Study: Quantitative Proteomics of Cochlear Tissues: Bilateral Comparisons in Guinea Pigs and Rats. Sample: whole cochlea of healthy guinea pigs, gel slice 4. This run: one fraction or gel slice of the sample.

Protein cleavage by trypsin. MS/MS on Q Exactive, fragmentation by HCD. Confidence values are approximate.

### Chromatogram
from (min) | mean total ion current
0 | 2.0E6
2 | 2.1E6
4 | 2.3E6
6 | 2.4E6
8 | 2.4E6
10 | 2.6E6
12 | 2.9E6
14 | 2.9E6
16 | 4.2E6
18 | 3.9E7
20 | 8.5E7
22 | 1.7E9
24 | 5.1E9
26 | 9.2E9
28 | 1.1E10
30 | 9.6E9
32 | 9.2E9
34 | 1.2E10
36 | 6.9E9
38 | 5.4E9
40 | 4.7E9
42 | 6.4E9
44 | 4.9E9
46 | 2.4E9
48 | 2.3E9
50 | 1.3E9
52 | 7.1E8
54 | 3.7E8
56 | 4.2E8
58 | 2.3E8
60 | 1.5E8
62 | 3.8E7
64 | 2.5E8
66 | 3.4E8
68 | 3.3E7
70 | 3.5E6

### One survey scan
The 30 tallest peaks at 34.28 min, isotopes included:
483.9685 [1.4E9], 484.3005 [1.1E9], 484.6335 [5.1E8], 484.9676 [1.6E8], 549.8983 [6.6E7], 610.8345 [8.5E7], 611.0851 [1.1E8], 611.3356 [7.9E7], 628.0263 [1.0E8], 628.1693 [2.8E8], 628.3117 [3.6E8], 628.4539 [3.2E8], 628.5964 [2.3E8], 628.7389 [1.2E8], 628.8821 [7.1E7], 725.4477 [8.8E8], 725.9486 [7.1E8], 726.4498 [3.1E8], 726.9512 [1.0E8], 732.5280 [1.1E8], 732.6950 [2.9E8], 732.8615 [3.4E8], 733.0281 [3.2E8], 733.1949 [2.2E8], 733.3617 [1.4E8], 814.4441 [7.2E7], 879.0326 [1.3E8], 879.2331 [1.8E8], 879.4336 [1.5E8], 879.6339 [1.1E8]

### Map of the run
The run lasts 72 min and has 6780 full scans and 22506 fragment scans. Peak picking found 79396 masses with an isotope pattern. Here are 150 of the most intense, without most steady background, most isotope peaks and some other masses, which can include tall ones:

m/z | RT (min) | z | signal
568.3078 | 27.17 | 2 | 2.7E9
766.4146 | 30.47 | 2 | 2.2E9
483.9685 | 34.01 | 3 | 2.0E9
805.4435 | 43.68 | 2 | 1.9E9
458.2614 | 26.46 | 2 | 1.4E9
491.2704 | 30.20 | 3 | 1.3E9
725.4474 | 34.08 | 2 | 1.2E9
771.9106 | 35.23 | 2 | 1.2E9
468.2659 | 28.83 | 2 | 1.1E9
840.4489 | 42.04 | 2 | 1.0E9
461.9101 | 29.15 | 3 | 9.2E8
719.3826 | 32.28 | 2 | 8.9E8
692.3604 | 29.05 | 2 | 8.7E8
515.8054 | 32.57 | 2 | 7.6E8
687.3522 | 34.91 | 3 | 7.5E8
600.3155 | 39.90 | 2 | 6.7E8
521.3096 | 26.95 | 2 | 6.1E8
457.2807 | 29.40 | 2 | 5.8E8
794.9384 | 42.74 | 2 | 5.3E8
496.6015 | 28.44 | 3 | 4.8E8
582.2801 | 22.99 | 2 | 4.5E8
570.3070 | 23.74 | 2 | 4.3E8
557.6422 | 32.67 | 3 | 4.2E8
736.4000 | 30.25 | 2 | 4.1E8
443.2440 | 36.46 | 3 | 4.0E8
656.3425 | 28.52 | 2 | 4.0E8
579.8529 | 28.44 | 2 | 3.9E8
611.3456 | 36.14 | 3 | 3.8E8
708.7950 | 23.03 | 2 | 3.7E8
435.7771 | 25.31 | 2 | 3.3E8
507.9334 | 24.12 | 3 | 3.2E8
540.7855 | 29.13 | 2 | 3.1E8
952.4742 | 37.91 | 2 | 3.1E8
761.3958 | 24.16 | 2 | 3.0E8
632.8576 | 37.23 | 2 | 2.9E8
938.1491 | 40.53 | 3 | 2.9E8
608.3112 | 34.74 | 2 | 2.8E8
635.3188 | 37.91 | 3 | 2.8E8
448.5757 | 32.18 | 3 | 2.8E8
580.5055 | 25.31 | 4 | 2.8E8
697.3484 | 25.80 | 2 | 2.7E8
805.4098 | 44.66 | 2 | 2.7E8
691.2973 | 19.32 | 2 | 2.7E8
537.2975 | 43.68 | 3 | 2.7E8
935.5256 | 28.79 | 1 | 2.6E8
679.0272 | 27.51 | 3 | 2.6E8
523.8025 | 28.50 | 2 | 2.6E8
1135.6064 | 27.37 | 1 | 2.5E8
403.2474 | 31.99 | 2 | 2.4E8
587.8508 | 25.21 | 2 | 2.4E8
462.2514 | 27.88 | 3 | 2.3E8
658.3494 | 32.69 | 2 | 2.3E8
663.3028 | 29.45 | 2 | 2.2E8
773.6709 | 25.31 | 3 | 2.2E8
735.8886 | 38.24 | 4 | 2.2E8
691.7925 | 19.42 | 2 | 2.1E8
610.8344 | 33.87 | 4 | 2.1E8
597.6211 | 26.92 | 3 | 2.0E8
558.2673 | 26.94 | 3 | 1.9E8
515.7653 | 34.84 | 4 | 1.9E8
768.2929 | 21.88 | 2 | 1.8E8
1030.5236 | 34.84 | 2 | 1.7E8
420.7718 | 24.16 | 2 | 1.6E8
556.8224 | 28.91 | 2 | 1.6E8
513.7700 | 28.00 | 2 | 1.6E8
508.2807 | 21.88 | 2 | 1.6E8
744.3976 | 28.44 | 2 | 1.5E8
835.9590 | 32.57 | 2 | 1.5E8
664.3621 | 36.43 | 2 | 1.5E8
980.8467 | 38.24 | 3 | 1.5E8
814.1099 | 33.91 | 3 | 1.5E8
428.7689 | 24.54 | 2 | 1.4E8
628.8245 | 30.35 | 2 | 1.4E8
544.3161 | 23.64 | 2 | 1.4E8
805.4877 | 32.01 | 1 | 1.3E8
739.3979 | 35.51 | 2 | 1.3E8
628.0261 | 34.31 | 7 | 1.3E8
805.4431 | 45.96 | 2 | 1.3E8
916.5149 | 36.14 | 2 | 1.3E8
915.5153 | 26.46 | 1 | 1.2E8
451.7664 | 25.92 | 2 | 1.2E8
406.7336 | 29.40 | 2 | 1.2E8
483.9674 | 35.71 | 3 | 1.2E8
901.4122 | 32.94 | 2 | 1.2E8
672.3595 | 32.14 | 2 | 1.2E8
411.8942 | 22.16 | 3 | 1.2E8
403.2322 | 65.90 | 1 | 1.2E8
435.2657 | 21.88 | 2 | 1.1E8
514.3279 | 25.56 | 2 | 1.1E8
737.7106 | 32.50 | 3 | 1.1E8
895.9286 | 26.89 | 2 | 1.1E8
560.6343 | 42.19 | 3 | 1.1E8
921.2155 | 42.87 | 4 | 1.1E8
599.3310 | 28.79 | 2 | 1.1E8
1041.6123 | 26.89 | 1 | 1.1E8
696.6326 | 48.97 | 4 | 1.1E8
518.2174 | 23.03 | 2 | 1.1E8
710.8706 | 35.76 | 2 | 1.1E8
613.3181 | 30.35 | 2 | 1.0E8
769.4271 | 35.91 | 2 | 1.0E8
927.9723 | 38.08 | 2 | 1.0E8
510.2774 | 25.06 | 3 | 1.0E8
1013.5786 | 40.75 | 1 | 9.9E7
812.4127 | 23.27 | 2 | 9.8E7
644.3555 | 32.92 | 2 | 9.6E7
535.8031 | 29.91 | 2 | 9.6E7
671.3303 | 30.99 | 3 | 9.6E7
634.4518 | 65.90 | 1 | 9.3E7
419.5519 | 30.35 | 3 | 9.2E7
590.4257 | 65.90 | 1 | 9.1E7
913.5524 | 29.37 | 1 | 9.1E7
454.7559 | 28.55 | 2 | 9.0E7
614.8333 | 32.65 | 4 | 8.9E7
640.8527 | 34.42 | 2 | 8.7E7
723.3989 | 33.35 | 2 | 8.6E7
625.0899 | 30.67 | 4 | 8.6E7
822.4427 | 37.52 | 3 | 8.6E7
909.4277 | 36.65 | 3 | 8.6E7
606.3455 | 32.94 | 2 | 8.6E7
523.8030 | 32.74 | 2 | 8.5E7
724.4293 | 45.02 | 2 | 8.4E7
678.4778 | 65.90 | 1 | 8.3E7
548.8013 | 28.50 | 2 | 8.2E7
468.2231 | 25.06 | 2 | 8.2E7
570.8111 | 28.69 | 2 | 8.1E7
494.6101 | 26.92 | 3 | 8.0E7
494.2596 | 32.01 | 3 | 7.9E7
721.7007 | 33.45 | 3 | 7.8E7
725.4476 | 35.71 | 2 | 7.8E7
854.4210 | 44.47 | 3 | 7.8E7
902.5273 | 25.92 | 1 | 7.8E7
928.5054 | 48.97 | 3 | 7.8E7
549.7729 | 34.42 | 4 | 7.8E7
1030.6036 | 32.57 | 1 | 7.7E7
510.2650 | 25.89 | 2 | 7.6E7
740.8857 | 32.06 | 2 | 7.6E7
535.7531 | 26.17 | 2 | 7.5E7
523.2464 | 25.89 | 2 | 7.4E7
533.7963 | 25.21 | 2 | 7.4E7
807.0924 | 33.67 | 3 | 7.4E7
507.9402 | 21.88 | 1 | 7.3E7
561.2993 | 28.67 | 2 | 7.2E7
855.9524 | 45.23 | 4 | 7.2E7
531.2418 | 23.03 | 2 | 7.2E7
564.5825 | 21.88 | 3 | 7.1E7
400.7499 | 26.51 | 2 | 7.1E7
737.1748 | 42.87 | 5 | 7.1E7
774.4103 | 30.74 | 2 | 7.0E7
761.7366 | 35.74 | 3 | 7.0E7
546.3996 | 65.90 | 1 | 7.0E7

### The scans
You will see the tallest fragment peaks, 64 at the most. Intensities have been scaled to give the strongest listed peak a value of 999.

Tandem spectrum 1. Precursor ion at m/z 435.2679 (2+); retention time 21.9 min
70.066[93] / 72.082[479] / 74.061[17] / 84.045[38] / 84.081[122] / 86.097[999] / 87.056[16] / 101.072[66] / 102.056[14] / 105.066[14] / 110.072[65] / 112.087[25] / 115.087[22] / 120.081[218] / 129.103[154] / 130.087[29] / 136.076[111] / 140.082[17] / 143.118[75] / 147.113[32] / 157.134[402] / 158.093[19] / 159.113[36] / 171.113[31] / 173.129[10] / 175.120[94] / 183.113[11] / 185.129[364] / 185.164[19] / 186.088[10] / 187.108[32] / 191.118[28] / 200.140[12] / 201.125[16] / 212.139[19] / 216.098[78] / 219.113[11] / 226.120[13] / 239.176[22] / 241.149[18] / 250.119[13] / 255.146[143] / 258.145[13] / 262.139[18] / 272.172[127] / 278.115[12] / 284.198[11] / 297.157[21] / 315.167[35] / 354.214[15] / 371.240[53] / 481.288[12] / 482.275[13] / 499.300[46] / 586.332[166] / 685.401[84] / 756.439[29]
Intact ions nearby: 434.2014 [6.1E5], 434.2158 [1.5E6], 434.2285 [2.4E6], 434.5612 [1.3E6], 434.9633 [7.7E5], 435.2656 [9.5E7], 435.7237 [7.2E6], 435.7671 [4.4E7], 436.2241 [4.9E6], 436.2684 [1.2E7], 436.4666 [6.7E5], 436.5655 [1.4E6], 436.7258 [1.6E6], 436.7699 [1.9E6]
Annotation: 175.120 y1 +R | 272.172 y2 +P | 371.240 y3 +V | 499.300 y4 +Q | 586.332 y5 +S | 685.401 y6 +V | 756.439 y7 +A | 185.129 b2 +LA | 284.198 b3 +V | 158.093 y1-NH3 | 255.146 y2-NH3 | 354.214 y3-NH3 | 481.288 y4-H2O | 482.275 y4-NH3 | 157.134 a2 | 143.118 int. AV-CO | 159.113 int. VS-CO | 171.113 int. AV | 187.108 int. VS | 216.098 int. SQ | 258.145 int. AVS | 297.157 int. VSQ-H2O | 315.167 int. VSQ | 70.066 immonium P | 72.082 immonium V | 84.045 immonium Q-NH3 | 86.097 immonium L/I | 101.072 immonium Q | 112.087 immonium R-NH3
Candidates:
  LAVSQVPR - 99%
Protein: transketolase (TKT, H0UT42)

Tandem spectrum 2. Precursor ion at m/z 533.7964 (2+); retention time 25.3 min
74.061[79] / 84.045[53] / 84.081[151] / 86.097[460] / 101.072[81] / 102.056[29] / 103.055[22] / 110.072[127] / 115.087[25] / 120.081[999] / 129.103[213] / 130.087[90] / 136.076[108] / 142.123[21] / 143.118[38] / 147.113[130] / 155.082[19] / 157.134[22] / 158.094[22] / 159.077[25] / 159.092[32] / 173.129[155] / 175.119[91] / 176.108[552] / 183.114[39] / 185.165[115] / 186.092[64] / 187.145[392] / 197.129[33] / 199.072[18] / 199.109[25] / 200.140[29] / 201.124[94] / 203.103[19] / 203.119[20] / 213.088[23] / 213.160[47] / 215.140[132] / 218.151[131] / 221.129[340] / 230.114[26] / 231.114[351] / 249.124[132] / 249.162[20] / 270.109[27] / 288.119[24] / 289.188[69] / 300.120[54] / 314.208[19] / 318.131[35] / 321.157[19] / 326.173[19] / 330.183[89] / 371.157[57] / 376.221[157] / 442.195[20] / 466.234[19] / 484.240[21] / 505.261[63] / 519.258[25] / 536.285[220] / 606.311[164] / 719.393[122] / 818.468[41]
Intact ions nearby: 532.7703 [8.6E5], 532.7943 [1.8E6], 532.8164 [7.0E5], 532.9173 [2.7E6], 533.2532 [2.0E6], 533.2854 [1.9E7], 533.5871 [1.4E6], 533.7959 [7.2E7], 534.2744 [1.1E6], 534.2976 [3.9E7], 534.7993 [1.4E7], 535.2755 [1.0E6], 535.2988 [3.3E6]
Annotation: 147.113 y1 +K | 218.151 y2 +A | 289.188 y3 +A | 376.221 y4 +S | 505.261 y5 +E | 606.311 y6 +T | 719.393 y7 +L | 818.468 y8 +V | 249.124 b2 +FT | 129.103 y1-H2O | 130.087 y1-NH3 | 200.140 y2-H2O | 201.124 y2-NH3 | 231.114 b2-H2O | 330.183 b3-H2O | 221.129 a2 | 159.077 int. SA | 185.165 int. VL-CO | 187.145 int. LT-CO | 197.129 int. LT-H2O | 213.160 int. VL | 215.140 int. LT | 230.114 int. SAA | 270.109 int. ESA-H2O | 288.119 int. ESA | 300.120 int. TES-H2O | 314.208 int. TVL | 318.131 int. TES | 74.061 immonium T | 84.045 immonium E-H2O | 84.081 immonium K-NH3 | 86.097 immonium L/I | 102.056 immonium E | 120.081 immonium F
Candidates:
  FTVLTESAAK - 99%
Protein: Neurofilament light polypeptide (NEFL, H0W9M5)

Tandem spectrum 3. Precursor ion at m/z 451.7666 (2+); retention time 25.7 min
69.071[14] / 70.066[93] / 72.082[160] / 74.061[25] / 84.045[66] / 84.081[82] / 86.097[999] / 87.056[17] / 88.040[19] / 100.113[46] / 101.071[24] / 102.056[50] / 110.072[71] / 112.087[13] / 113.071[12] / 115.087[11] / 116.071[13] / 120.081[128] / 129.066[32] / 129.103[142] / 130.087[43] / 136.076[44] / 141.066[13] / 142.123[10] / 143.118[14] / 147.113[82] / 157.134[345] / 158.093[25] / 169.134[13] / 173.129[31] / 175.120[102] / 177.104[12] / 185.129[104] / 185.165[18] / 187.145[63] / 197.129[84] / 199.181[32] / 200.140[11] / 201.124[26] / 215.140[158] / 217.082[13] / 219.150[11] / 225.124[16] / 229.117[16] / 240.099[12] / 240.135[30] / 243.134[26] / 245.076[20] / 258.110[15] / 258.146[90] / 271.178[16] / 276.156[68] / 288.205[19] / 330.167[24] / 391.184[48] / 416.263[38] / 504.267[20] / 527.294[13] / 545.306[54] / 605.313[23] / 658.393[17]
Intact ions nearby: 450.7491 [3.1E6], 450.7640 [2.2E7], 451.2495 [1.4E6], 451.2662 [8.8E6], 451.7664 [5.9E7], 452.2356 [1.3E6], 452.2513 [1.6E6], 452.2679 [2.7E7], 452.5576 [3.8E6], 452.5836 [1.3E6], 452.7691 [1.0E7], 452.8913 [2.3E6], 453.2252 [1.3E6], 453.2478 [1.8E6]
Annotation: 147.113 y1 +K | 276.156 y2 +E | 391.184 y3 +D | 504.267 y4 +I | 605.313 y5 +T | 185.129 b2 +AL | 129.103 y1-H2O | 130.087 y1-NH3 | 258.146 y2-H2O | 157.134 a2 | 187.145 int. LT-CO | 197.129 int. LT-H2O | 201.124 int. ID-CO | 215.140 int. LT | 217.082 int. DE-CO | 229.117 int. ID | 245.076 int. DE | 330.167 int. TID | 74.061 immonium T | 84.045 immonium E-H2O | 84.081 immonium K-NH3 | 86.097 immonium L/I | 88.040 immonium D | 102.056 immonium E
Candidates:
  ALLTIDEK - 99%
Protein: Alpha-1-antiproteinase S (P22325)

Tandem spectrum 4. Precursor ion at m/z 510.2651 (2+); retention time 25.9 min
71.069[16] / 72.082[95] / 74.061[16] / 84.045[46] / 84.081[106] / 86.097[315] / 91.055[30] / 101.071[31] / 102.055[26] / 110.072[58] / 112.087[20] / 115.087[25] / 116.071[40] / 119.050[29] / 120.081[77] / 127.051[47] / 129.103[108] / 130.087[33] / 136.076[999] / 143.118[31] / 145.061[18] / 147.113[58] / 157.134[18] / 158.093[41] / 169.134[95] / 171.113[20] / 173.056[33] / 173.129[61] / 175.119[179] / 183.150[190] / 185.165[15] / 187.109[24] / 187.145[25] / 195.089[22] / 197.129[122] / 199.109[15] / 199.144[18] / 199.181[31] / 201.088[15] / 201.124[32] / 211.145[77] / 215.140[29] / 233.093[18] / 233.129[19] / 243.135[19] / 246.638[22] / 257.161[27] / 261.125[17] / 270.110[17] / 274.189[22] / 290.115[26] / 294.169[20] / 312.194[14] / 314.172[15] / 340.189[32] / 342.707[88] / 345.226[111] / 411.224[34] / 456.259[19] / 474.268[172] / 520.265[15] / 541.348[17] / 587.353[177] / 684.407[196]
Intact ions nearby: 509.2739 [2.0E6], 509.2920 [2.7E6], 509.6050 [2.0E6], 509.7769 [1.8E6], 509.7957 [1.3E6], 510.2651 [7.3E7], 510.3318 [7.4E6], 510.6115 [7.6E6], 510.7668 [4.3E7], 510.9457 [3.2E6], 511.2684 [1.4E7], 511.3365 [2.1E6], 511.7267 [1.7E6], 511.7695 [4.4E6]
Annotation: 175.119 y1 +R | 274.189 y2 +V | 345.226 y3 +A | 474.268 y4 +E | 587.353 y5 +L | 684.407 y6 +P | 342.707 y6^2 | 173.056 b2 +GD | 158.093 y1-NH3 | 257.161 y2-NH3 | 456.259 y4-H2O | 145.061 a2 | 143.118 int. AV-CO | 171.113 int. AV | 183.150 int. PL-CO | 201.088 int. EA | 211.145 int. PL | 215.140 int. LE-CO | 233.129 int. YP-CO | 243.135 int. LE | 261.125 int. YP | 314.172 int. LEA | 340.189 int. PLE | 411.224 int. PLEA | 72.082 immonium V | 84.045 immonium E-H2O | 86.097 immonium L/I | 102.055 immonium E | 112.087 immonium R-NH3 | 136.076 immonium Y
Candidates:
  GDYPLEAVR - 99%
Protein: Pyruvate kinase (PKM, A0A286Y0L7)

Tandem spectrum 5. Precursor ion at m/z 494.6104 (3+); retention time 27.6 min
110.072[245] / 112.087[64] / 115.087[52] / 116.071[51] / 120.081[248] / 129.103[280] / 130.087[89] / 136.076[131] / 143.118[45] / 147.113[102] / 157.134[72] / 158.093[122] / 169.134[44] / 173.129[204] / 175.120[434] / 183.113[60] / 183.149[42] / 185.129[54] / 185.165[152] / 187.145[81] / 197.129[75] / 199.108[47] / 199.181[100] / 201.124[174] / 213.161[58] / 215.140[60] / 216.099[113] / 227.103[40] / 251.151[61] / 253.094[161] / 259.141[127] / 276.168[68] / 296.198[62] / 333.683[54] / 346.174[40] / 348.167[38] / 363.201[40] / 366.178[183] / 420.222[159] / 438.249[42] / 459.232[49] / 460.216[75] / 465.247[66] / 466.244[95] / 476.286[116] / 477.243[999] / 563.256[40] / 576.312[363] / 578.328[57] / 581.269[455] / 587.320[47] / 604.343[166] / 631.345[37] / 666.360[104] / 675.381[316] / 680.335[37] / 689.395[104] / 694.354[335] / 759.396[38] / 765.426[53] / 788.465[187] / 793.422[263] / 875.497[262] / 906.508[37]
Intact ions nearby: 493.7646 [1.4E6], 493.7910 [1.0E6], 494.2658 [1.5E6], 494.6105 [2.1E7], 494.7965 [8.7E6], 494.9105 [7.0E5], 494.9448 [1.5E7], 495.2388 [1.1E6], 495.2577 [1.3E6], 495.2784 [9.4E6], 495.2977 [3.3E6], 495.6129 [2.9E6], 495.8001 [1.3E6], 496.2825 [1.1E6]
Annotation: 175.120 y1 +R | 276.168 y2 +T | 363.201 y3 +S | 420.222 y4 +G | 477.243 y5 +G | 576.312 y6 +V | 689.395 y7 +L | 788.465 y8 +V | 216.099 b2 +SQ | 466.244 b4 +IH | 581.269 b5 +D | 694.354 b6 +I | 793.422 b7 +V | 906.508 b8 +L | 158.093 y1-NH3 | 259.141 y2-NH3 | 346.174 y3-NH3 | 459.232 y5-H2O | 460.216 y5-NH3 | 563.256 b5-H2O | 438.249 a4 | 666.360 a6 | 765.426 a7 | 185.165 int. IV-CO | 213.161 int. IV | 251.151 int. IH | 253.094 int. HD | 366.178 int. IHD | 465.247 int. HDIV | 110.072 immonium H | 112.087 immonium R-NH3
Candidates:
  SQIHDIVLVGGSTR - 99%
Protein: Heat shock cognate 71 kDa protein (Hspa8, P63018, Rattus norvegicus)

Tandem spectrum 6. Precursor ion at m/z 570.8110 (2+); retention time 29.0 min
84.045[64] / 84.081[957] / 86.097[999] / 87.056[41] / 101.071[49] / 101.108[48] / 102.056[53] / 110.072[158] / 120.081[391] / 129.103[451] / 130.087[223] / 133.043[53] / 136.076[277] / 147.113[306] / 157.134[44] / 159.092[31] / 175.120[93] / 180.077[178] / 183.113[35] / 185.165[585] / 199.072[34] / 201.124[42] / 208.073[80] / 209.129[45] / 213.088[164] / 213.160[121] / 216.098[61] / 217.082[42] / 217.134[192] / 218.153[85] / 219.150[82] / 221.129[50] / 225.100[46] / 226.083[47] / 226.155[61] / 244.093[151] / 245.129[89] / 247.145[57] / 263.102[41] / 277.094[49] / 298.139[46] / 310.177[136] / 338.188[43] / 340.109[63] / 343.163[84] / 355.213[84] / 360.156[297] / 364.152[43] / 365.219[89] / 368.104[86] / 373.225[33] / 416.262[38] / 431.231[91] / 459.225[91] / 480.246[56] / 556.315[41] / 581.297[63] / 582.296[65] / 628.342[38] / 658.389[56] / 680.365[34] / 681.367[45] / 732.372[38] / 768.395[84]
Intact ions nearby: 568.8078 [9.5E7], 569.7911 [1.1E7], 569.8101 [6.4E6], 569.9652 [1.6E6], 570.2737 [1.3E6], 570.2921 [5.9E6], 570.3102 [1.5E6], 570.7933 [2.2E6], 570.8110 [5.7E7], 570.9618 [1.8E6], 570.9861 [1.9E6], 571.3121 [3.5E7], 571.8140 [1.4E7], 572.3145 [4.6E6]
Annotation: 147.113 y1 +K | 310.177 y2 +Y | 556.315 y4 +FV | 768.395 y6 +PD | 226.155 b2 +KP | 373.225 b3 +F | 732.372 b6 +PDF | 129.103 y1-H2O | 130.087 y1-NH3 | 209.129 b2-NH3 | 355.213 b3-H2O | 101.108 a1 | 360.156 int. FPD | 459.225 int. PDFV | 84.081 immonium K-NH3 | 120.081 immonium F | 136.076 immonium Y
Candidates:
  KPFPDFVYK - 99%
Protein: Dihydropyrimidinase-related protein 2 (Dpysl2, P47942, Rattus norvegicus)

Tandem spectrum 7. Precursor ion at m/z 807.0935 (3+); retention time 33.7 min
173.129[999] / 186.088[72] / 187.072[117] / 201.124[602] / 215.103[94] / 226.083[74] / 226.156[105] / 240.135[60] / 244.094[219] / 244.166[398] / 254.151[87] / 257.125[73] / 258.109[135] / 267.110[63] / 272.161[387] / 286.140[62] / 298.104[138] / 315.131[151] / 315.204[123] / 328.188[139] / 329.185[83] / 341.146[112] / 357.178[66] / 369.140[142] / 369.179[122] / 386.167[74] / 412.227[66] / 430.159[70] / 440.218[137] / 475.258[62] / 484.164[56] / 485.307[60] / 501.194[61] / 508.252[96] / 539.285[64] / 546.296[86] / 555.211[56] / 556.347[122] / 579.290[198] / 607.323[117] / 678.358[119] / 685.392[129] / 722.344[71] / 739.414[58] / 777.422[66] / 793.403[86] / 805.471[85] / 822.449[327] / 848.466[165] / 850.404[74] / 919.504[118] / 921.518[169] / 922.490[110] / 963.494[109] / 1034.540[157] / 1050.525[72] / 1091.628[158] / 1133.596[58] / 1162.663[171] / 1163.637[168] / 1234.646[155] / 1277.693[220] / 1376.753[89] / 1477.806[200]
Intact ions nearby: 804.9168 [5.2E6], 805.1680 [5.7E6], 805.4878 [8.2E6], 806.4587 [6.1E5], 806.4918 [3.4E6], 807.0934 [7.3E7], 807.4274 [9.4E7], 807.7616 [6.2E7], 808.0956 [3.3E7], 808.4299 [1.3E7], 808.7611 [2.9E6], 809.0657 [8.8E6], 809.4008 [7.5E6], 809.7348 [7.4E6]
Annotation: 244.166 y2 +PK | 315.204 y3 +A | 485.307 y5 +GL | 556.347 y6 +A | 685.392 y7 +E | 822.449 y8 +H | 921.518 y9 +V | 1091.628 y11 +GL | 1162.663 y12 +A | 1277.693 y13 +D | 1376.753 y14 +V | 1477.806 y15 +T | 739.414 y15^2 | 201.124 b2 +SI | 272.161 b3 +A | 226.156 y2-H2O | 254.151 b3-H2O | 440.218 b5-NH3 | 173.129 a2 | 186.088 int. AN | 187.072 int. AD | 215.103 int. VD | 226.083 int. NE-H2O | 244.094 int. NE | 257.125 int. AAN | 258.109 int. ADA | 267.110 int. HE | 286.140 int. DAV | 315.131 int. ANE | 357.178 int. ADAV | 386.167 int. AANE | 430.159 int. NEAD
Candidates:
  SIAANEADAVTVDAGLVHEAGLAPK - 99%
Protein: Transferrin-like domain-containing protein (Tf, H0UWJ0)

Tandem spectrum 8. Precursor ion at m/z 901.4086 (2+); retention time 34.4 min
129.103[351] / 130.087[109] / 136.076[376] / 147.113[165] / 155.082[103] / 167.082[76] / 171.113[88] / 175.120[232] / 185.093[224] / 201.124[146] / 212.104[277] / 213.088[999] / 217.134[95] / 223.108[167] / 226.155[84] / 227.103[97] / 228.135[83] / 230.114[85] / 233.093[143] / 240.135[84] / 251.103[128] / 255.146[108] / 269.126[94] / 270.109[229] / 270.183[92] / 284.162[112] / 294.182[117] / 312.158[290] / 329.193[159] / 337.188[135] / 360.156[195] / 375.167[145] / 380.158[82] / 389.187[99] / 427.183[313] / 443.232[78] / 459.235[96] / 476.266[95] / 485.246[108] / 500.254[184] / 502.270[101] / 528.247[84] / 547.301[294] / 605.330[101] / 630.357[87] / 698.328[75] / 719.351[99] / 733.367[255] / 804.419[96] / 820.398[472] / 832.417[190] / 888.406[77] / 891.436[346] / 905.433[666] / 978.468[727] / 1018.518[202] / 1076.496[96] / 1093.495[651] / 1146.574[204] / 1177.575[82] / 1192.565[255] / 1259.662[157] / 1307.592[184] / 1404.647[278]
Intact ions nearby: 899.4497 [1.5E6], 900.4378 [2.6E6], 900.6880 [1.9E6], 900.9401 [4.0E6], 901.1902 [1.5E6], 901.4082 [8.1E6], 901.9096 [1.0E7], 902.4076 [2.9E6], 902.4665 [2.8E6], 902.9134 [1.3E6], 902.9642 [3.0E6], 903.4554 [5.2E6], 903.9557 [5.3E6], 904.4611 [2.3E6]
Annotation: 175.120 y1 +R | 329.193 y3 +GP | 476.266 y4 +F | 547.301 y5 +A | 733.367 y7 +GE | 820.398 y8 +S | 891.436 y9 +A | 978.468 y10 +S | 1093.495 y11 +D | 1192.565 y12 +V | 1307.592 y13 +D | 1404.647 y14 +P | 251.103 b2 +YS | 255.146 y2-NH3 | 459.235 y4-NH3 | 233.093 b2-H2O | 380.158 b3-H2O | 223.108 a2 | 312.158 int. PDV | 360.156 int. FPD | 427.183 int. PDVD | 136.076 immonium Y
Candidates:
  YSFPDVDSASGEAFGPR - 99%
Protein: Alpha-2-HS-glycoprotein (AHSG, O70159)

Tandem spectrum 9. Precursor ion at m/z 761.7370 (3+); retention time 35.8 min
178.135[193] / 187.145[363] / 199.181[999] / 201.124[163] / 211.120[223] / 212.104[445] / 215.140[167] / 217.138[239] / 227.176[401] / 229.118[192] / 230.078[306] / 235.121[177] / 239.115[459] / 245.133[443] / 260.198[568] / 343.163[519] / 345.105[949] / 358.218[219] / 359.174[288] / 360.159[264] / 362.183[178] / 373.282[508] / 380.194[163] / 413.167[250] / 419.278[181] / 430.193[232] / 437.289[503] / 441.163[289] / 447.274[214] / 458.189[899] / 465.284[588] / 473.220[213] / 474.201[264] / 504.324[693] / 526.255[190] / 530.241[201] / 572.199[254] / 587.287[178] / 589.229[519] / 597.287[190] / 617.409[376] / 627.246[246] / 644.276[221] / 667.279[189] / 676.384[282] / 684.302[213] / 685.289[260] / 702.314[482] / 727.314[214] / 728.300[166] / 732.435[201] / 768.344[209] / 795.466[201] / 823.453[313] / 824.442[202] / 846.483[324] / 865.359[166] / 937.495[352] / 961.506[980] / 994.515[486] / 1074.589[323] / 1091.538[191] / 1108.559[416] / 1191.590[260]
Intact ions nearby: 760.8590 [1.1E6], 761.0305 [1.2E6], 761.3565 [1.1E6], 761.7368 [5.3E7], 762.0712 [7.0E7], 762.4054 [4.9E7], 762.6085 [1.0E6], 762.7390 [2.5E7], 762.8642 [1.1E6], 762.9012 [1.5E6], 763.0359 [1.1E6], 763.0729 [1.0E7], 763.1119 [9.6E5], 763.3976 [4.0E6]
Annotation: 260.198 y2 +IK | 373.282 y3 +L | 187.145 y3^2 | 504.324 y4 +M | 617.409 y5 +I | 732.435 y6 +D | 846.483 y7 +N | 961.506 y8 +D | 1074.589 y9 +L | 227.176 b2 +II | 465.284 b4 +TH | 676.384 b6 +PN | 823.453 b7 +F | 937.495 b8 +N | 994.515 b9 +G | 1108.559 b10 +N | 447.274 b4-H2O | 1091.538 b10-NH3 | 1191.590 b11-H2O | 199.181 a2 | 437.289 a4 | 201.124 int. LD-CO | 211.120 int. TH-CO | 212.104 int. PN | 215.140 int. IT | 217.138 int. IM-CO | 229.118 int. LD | 230.078 int. DN | 235.121 int. HP | 239.115 int. TH | 245.133 int. IM | 343.163 int. LDN | 345.105 int. DND | 358.218 int. IML | 359.174 int. PNF | 360.159 int. DIM | 458.189 int. LDND | 473.220 int. PNFN | 474.201 int. NDIM | 530.241 int. PNFNG
Candidates:
  IITHPNFNGNTLDNDIMLIK - 99%
Protein: Trypsin (P00761, Sus scrofa), a common contaminant

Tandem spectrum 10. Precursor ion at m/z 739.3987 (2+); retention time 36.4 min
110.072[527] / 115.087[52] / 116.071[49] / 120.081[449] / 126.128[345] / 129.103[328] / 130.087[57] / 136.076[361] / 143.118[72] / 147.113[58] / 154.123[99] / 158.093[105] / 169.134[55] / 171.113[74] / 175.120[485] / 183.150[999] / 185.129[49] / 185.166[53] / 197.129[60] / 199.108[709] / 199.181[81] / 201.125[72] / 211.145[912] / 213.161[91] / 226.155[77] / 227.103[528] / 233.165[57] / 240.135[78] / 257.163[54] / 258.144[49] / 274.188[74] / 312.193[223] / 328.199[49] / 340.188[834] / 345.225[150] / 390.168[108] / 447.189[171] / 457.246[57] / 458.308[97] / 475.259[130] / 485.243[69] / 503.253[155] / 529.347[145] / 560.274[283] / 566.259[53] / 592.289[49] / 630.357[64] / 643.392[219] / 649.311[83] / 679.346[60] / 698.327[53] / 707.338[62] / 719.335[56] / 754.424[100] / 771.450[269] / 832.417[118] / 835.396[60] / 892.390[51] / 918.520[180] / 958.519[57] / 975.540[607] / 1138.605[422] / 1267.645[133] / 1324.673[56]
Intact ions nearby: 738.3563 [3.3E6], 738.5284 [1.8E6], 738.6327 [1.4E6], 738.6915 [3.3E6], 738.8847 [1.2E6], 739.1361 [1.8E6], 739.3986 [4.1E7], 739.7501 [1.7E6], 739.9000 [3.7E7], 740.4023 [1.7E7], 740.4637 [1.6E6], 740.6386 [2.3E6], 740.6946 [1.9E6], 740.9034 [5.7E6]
Annotation: 175.120 y1 +R | 592.289 y5 | 649.311 y6 +G | 892.390 y9 +GAD | 213.161 b2 +VL | 158.093 y1-NH3 | 185.166 a2 | 120.081 immonium F
Candidates:
  VLFLLGADGGC(+57.02)VTR - 90%
Protein: NADH-ubiquinone oxidoreductase 75 kDa subunit, mitochondrial (NDUFS1, H0V5Q8)

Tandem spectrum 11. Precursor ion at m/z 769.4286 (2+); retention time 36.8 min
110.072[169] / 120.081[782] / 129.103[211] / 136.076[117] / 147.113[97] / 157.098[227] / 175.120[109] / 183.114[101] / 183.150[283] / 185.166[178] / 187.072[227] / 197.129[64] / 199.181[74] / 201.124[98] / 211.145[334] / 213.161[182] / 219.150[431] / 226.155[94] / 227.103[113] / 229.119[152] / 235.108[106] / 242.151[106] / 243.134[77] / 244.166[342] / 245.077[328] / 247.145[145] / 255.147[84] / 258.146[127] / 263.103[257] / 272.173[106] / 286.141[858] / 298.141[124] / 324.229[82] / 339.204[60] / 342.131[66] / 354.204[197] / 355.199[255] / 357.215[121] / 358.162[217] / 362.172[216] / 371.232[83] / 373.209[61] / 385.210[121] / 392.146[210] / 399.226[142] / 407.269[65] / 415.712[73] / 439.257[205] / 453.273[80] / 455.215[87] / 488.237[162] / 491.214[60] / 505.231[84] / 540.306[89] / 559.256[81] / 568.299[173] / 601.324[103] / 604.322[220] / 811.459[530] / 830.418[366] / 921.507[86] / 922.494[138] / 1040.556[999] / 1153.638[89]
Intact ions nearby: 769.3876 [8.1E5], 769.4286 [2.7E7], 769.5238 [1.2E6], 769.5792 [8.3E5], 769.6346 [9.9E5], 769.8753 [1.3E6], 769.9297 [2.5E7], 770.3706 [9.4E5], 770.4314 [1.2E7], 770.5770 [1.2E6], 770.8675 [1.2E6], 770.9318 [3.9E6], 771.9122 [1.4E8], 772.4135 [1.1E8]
Annotation: 175.120 y1 +R | 272.173 y2 +P | 604.322 y5 +ANF | 830.418 y7 +PE | 415.712 y7^2 | 1040.556 y9 +PL | 1153.638 y10 +L | 157.098 b2 +VG | 286.141 b3 +E | 385.210 b4 +V | 255.147 y2-NH3 | 129.103 a2 | 258.146 a3 | 357.215 a4 | 298.141 int. PEA | 324.229 int. LPL | 399.226 int. GEVL | 439.257 int. EVLP | 559.256 int. PEANF | 120.081 immonium F
Candidates:
  VGEVLPLPEANFPR - 99%
Protein: Histidine-rich glycoprotein (HRG, H0W2U2)

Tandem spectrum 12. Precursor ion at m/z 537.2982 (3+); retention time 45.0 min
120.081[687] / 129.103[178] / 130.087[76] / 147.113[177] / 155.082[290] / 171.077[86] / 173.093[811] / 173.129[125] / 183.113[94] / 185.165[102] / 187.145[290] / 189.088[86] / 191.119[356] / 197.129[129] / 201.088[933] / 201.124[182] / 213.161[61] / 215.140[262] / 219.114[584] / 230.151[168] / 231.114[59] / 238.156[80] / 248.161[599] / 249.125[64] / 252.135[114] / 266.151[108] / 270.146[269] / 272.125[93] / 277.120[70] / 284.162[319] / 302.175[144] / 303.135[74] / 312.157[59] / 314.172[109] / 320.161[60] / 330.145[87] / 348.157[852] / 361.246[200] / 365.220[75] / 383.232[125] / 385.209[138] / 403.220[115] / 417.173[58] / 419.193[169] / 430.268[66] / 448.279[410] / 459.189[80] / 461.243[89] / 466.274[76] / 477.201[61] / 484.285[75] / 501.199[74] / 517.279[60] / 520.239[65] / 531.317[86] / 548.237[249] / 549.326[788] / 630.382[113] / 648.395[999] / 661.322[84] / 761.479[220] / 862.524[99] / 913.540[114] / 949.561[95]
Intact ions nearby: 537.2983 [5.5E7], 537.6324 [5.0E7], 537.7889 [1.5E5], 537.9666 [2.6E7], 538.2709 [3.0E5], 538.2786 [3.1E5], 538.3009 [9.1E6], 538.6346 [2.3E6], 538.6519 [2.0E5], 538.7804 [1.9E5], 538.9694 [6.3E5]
Annotation: 147.113 y1 +K | 248.161 y2 +T | 361.246 y3 +L | 448.279 y4 +S | 549.326 y5 +T | 648.395 y6 +V | 761.479 y7 +I | 862.524 y8 +T | 949.561 y9 +S | 201.088 b2 +AE | 348.157 b3 +F | 419.193 b4 +A | 548.237 b5 +E | 661.322 b6 +I | 129.103 y1-H2O | 130.087 y1-NH3 | 230.151 y2-H2O | 430.268 y4-H2O | 531.317 y5-H2O | 630.382 y6-H2O | 466.274 y9-H2O^2 | 330.145 b3-H2O | 173.093 a2 | 320.161 a3 | 520.239 a5 | 171.077 int. ST-H2O | 173.129 int. IS-CO | 183.113 int. IS-H2O | 185.165 int. IV-CO | 187.145 int. TI-CO | 189.088 int. ST | 191.119 int. FA-CO | 197.129 int. TI-H2O | 201.124 int. IS | 213.161 int. IV | 215.140 int. TI | 219.114 int. FA | 249.125 int. EF-CO | 277.120 int. EF | 314.172 int. AEI | 403.220 int. TSLT | 461.243 int. FAEI | 477.201 int. EFAE | 120.081 immonium F
Candidates:
  AEFAEISTIVTSLTK - 99%
Protein: Albumin (ALB, Q6WDN9)

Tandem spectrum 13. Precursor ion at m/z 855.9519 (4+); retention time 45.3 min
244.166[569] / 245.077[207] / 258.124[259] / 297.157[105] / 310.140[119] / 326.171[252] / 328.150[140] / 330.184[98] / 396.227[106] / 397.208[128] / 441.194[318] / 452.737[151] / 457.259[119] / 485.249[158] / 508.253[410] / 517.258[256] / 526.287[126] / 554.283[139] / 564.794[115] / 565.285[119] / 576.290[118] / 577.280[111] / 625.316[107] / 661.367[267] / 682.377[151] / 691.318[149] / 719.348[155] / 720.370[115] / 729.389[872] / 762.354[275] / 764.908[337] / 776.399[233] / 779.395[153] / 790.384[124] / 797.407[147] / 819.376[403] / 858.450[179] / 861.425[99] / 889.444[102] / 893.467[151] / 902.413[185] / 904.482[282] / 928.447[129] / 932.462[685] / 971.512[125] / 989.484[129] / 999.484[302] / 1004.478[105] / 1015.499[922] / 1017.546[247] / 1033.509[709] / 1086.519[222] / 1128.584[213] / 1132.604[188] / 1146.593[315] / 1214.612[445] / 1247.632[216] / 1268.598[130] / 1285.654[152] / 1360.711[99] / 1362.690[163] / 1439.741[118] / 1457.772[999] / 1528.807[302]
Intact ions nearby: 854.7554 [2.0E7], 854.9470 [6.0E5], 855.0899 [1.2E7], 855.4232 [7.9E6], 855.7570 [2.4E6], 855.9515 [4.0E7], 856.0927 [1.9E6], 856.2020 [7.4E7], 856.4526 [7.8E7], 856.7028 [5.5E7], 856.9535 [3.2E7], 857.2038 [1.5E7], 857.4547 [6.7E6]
Annotation: 244.166 y2 +PK | 661.367 y6 | 776.399 y7 +D | 1132.604 y10 +DLK | 1247.632 y11 +D | 1360.711 y12 +L | 1457.772 y13 +P | 729.389 y13^2 | 1528.807 y14 +A | 764.908 y14^2 | 893.467 y16^2 +AW | 971.512 y18^2 +GV | 297.157 b4 | 576.290 b7 +AAH | 691.318 b8 +D | 762.354 b9 +A | 819.376 b10 +G | 932.462 b11 +I | 1033.509 b12 +T | 517.258 b12^2 | 1146.593 b13 +I | 1015.499 b12-H2O | 508.253 b12-H2O^2 | 1128.584 b13-H2O | 564.794 b13-H2O^2 | 1362.690 b15-H2O | 258.124 int. AW | 326.171 int. PLD | 397.208 int. APLD | 554.283 int. PLDDL | 682.377 int. PLDDLK
Candidates:
  GPAAAAHDAGITIFSVGVAWAPLDDLKDMASKPK - 99%
Protein: Cochlin (COCH, P84552)

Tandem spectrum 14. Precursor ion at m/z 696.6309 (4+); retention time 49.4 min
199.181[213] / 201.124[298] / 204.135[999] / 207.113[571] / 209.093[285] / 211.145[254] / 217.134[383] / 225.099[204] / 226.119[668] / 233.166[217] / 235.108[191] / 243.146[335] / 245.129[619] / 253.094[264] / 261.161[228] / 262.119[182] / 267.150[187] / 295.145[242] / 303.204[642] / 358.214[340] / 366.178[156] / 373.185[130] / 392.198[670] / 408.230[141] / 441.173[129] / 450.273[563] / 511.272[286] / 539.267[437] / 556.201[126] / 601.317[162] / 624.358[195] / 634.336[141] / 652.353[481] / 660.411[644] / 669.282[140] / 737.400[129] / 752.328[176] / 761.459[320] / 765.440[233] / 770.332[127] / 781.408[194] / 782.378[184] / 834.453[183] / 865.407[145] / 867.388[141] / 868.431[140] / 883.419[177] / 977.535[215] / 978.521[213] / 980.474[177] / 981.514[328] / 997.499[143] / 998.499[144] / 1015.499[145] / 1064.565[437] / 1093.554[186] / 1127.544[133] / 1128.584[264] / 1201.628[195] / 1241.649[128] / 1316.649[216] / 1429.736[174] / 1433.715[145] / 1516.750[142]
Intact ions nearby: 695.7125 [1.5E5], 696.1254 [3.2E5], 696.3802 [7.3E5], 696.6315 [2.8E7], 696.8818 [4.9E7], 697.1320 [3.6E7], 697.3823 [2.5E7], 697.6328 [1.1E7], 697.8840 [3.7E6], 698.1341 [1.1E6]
Annotation: 204.135 y2 +GK | 303.204 y3 +V | 450.273 y4 +F | 660.411 y6 +PL | 761.459 y7 +T | 977.535 y9 +TD | 1064.565 y10 +S | 1201.628 y11 +H | 601.317 y11^2 | 1316.649 y12 +D | 1429.736 y13 +I | 201.124 b2 +LS | 834.453 b7 | 981.514 b8 +F | 1128.584 b9 +F | 358.214 int. PLF | 366.178 int. IDH | 392.198 int. PFF | 408.230 int. FFL | 441.173 int. DHST | 539.267 int. PFFF | 652.353 int. PFFFL | 765.440 int. PFFFLI
Candidates:
  LSFNKPFFFLIIDHSTDTPLFVGK - 99%
Protein: Serine proteinase inhibitor A3K (SERPINA3K, P22323)

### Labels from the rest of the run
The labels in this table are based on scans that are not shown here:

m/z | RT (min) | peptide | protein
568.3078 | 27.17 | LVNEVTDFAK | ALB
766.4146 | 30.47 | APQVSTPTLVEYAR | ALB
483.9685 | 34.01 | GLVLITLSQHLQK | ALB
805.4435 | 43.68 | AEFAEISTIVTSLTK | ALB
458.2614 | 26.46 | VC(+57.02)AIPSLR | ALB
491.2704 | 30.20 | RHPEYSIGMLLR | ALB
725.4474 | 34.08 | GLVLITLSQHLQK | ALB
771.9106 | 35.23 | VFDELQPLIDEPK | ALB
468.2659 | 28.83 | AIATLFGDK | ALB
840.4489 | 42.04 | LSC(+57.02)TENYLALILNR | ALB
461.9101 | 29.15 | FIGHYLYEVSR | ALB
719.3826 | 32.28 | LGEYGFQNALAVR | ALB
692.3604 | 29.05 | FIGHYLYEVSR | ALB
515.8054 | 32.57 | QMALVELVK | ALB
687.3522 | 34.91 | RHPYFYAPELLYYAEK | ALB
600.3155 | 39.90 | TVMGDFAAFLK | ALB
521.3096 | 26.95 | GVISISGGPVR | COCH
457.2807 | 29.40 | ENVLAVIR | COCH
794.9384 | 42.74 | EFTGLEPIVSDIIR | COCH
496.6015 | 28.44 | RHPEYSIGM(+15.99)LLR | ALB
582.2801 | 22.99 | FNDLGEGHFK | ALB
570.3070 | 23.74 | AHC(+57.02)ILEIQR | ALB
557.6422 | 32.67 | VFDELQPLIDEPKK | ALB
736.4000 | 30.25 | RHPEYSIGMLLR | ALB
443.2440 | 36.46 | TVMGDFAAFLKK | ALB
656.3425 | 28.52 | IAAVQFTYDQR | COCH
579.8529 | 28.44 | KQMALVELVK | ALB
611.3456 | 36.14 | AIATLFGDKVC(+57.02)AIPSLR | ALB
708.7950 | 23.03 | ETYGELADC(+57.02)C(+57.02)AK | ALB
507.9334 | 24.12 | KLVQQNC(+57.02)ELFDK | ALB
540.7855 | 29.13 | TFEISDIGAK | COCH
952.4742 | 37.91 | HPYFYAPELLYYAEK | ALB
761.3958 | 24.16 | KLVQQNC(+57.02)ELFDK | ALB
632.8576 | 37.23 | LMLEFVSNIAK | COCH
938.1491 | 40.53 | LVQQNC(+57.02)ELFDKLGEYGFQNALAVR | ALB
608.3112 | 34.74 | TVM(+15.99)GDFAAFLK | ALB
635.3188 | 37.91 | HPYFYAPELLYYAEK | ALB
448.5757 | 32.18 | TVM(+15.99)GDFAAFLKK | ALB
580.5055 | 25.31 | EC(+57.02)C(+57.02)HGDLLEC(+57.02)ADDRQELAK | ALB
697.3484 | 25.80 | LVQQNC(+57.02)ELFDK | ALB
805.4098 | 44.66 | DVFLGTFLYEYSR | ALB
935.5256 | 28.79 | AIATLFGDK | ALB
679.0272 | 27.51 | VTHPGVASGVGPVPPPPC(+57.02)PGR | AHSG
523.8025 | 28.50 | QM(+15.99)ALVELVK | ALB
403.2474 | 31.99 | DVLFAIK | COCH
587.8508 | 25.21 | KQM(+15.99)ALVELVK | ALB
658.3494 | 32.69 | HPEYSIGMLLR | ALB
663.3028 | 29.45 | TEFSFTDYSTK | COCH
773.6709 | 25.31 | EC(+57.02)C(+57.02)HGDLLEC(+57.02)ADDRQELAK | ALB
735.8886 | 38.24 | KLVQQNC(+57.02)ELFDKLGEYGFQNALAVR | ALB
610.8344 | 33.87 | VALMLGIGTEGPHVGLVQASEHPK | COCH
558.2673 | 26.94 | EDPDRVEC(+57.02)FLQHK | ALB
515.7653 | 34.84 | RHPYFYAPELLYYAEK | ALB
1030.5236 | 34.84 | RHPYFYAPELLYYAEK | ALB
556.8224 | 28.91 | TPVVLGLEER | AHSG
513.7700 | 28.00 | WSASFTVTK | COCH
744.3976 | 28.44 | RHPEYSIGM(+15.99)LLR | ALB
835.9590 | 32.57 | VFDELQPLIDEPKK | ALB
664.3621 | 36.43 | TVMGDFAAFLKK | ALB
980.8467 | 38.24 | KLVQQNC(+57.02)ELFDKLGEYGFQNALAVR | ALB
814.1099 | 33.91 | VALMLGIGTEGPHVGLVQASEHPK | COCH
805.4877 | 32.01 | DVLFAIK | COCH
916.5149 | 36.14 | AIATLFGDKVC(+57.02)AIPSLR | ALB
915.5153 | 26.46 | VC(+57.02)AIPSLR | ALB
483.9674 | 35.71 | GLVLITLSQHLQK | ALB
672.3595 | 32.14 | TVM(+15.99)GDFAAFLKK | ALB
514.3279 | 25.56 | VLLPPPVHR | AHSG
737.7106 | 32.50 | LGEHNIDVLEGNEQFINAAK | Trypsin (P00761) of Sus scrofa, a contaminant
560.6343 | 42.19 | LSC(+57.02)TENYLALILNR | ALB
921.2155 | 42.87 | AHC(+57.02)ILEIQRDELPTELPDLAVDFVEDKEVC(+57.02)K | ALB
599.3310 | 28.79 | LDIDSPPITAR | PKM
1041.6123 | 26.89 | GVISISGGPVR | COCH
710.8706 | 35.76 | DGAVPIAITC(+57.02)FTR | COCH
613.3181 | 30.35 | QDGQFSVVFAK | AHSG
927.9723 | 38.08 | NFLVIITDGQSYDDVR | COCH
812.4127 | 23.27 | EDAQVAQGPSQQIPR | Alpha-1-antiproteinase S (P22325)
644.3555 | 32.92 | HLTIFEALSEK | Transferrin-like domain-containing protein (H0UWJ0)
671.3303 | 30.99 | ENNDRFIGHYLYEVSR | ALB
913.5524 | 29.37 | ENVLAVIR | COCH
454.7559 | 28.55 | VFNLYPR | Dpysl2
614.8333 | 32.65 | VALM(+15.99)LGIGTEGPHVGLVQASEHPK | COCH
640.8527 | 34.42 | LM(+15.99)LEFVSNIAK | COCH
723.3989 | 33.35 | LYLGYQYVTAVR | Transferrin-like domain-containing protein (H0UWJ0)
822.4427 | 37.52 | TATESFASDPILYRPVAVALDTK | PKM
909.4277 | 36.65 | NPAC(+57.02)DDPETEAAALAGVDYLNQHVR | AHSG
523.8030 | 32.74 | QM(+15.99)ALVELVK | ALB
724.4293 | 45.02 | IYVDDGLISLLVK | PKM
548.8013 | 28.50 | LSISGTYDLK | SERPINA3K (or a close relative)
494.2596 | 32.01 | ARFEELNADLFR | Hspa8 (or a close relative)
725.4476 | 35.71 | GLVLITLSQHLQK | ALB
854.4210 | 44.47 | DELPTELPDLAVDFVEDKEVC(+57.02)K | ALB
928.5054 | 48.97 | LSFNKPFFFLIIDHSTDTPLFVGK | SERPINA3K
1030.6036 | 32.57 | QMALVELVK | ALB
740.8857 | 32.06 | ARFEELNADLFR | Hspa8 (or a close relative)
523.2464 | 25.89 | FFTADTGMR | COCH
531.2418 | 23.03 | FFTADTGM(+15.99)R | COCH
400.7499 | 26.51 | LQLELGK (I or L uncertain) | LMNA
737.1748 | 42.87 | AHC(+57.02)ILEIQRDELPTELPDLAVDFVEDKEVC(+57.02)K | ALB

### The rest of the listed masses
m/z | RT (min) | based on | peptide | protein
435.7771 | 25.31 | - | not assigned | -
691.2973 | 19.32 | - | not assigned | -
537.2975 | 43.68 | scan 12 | AEFAEISTIVTSLTK | ALB
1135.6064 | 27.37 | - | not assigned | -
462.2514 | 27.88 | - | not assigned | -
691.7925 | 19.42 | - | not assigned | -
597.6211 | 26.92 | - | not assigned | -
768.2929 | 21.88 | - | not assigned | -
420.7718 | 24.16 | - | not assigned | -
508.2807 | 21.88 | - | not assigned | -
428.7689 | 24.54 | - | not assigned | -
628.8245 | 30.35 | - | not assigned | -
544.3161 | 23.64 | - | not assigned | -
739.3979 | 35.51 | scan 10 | VLFLLGADGGC(+57.02)VTR | NDUFS1
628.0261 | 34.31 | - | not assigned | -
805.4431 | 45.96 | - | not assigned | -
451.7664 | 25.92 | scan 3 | ALLTIDEK | Alpha-1-antiproteinase S (P22325)
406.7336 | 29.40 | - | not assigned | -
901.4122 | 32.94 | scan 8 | YSFPDVDSASGEAFGPR | AHSG
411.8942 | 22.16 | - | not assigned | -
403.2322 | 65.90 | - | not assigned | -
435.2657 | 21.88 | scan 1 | LAVSQVPR | TKT
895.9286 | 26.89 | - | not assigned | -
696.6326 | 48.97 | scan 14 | LSFNKPFFFLIIDHSTDTPLFVGK | SERPINA3K
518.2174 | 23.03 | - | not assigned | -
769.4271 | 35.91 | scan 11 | VGEVLPLPEANFPR | HRG
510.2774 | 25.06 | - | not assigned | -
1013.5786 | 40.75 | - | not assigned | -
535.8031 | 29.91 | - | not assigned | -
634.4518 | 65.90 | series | likely a PEG-type polymer or detergent, in a series 44.026 Da apart in neutral mass | -
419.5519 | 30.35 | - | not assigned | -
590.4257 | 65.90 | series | likely a PEG-type polymer or detergent, in a series 44.026 Da apart in neutral mass | -
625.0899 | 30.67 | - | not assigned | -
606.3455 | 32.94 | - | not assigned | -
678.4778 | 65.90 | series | likely a PEG-type polymer or detergent, in a series 44.026 Da apart in neutral mass | -
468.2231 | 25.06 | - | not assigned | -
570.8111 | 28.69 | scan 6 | KPFPDFVYK | Dpysl2
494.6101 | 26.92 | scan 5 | SQIHDIVLVGGSTR | Hspa8
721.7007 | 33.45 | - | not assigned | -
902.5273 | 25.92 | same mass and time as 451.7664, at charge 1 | ALLTIDEK | Alpha-1-antiproteinase S (P22325)
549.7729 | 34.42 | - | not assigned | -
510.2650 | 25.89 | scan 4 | GDYPLEAVR | PKM
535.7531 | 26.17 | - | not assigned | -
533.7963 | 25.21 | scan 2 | FTVLTESAAK | NEFL
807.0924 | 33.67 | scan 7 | SIAANEADAVTVDAGLVHEAGLAPK | Transferrin-like domain-containing protein (H0UWJ0)
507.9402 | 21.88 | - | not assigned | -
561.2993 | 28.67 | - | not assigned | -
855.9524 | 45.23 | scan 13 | GPAAAAHDAGITIFSVGVAWAPLDDLKDMASKPK | COCH
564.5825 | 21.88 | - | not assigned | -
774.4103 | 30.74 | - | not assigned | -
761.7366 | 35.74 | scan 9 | IITHPNFNGNTLDNDIMLIK | Trypsin (P00761) of Sus scrofa, a contaminant
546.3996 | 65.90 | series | likely a PEG-type polymer or detergent, in a series 44.026 Da apart in neutral mass | -

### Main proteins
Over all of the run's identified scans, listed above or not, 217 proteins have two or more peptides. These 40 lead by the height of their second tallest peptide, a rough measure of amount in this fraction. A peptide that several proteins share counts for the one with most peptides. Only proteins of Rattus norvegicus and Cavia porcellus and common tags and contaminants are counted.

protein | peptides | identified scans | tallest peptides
Albumin (ALB, Q6WDN9) | 69 | 3109 | 2.7E9 2.2E9 2.0E9
Cochlin (COCH, P84552) | 37 | 1132 | 6.1E8 5.8E8 5.3E8
Alpha-2-HS-glycoprotein (AHSG, O70159) | 12 | 166 | 2.6E8 1.6E8 1.2E8
Heat shock cognate 71 kDa protein (Hspa8, P63018, Rattus norvegicus) | 27 | 258 | 2.2E8 1.3E8 1.3E8
Pyruvate kinase (PKM, A0A286Y0L7) | 32 | 299 | 1.1E8 1.1E8 8.6E7
Dihydropyrimidinase-related protein 2 (Dpysl2, P47942, Rattus norvegicus) | 30 | 269 | 1.1E8 1.1E8 9.2E7
Trypsin (P00761, Sus scrofa), a common contaminant | 5 | 56 | 6.8E8 1.1E8 8.6E7
Alpha-1-antiproteinase S (P22325) | 6 | 44 | 1.2E8 9.8E7 2.8E7
Transferrin-like domain-containing protein (Tf, H0UWJ0) | 29 | 195 | 9.6E7 8.6E7 7.4E7
Serine proteinase inhibitor A3K (SERPINA3K, P22323) | 11 | 303 | 1.1E8 8.2E7 4.5E7
Histidine-rich glycoprotein (HRG, H0W2U2) | 13 | 116 | 1.0E8 7.1E7 5.8E7
Neurofilament light polypeptide (NEFL, H0W9M5) | 24 | 108 | 7.4E7 6.8E7 5.4E7
Prelamin-A/C (LMNA, H0VYG3) | 20 | 95 | 7.1E7 5.9E7 4.8E7
transketolase (TKT, H0UT42) | 18 | 225 | 1.1E8 5.6E7 5.2E7
Succinate dehydrogenase [ubiquinone] flavoprotein subunit, mitochondrial (SDHA, H0VDG4) | 18 | 75 | 4.8E7 4.2E7 3.2E7
Heat shock protein family A (Hsp70) member 1B (LOC100729464, H0WBX1) | 19 | 91 | 4.3E7 3.9E7 3.2E7
Internexin neuronal intermediate filament protein alpha (INA, H0V286) | 17 | 76 | 4.7E7 3.9E7 2.8E7
Heterogeneous nuclear ribonucleoprotein K (Hnrnpk, P61980, Rattus norvegicus) | 11 | 97 | 4.7E7 3.7E7 3.4E7
78 kDa glucose-regulated protein (Hspa5, H0VLM3) | 20 | 93 | 5.6E7 3.6E7 2.7E7
Solute carrier family 25 member 12 (SLC25A12, H0VRX2) | 28 | 121 | 4.1E7 3.2E7 2.4E7
60 kDa heat shock protein, mitochondrial (HSPD1, H0W1Z7) | 23 | 207 | 3.4E7 3.0E7 2.9E7
Annexin (ANXA6, A0A286X7S2) | 21 | 101 | 4.8E7 3.0E7 2.9E7
Lamin-B1 (Lmnb1, P70615, Rattus norvegicus) | 6 | 16 | 3.2E7 3.0E7 1.8E7
Dolichyl-diphosphooligosaccharide--protein glycosyltransferase subunit 1 (RPN1, H0V2D5) | 16 | 84 | 3.5E7 2.9E7 2.4E7
Dihydropyrimidinase like 3 (DPYSL3, H0VBB2) | 15 | 70 | 4.8E7 2.9E7 2.3E7
Plastin-3 (PLS3, H0VC10) | 24 | 126 | 2.8E7 2.7E7 2.7E7
Protein disulfide-isomerase (PDIA3, H0VBS1) | 12 | 45 | 3.4E7 2.5E7 2.1E7
Moesin (Msn, O35763, Rattus norvegicus) | 8 | 36 | 2.5E7 2.5E7 1.8E7
Complement C3 (C3, P12387) | 30 | 101 | 2.9E7 2.4E7 2.2E7
WD repeat-containing protein 1 (Q8R4Z8) | 12 | 47 | 3.5E7 2.3E7 2.2E7
Keratin, type II cytoskeletal 1 (KRT1, P04264, Homo sapiens), a common contaminant | 15 | 54 | 2.3E7 2.2E7 1.8E7
Glucose-6-phosphate isomerase (GPI, H0VCM3) | 10 | 50 | 2.2E7 2.2E7 1.4E7
Stress-70 protein, mitochondrial (HSPA9, H0UYD9) | 8 | 45 | 2.2E7 2.2E7 1.8E7
Stress-induced-phosphoprotein 1 (STIP1, A0A286XCL4) | 6 | 23 | 2.6E7 2.1E7 1.6E7
NADH-ubiquinone oxidoreductase 75 kDa subunit, mitochondrial (NDUFS1, H0V5Q8) | 14 | 55 | 1.3E8 2.0E7 1.9E7
Prenylcysteine oxidase 1 (PCYOX1, H0UZ00) | 8 | 38 | 2.1E7 2.0E7 1.8E7
V-type proton ATPase catalytic subunit A (ATP6V1A, H0VLR3) | 15 | 47 | 2.2E7 1.9E7 1.4E7
Solute carrier family 3 member 2 (SLC3A2, H0VN31) | 11 | 38 | 2.0E7 1.9E7 1.9E7
Antithrombin-III (Q9WTT1) | 9 | 28 | 2.2E7 1.9E7 7.4E6
Polyubiquitin-B (UBB, P0CG54) (or a close relative) | 2 | 3 | 2.1E7 1.9E7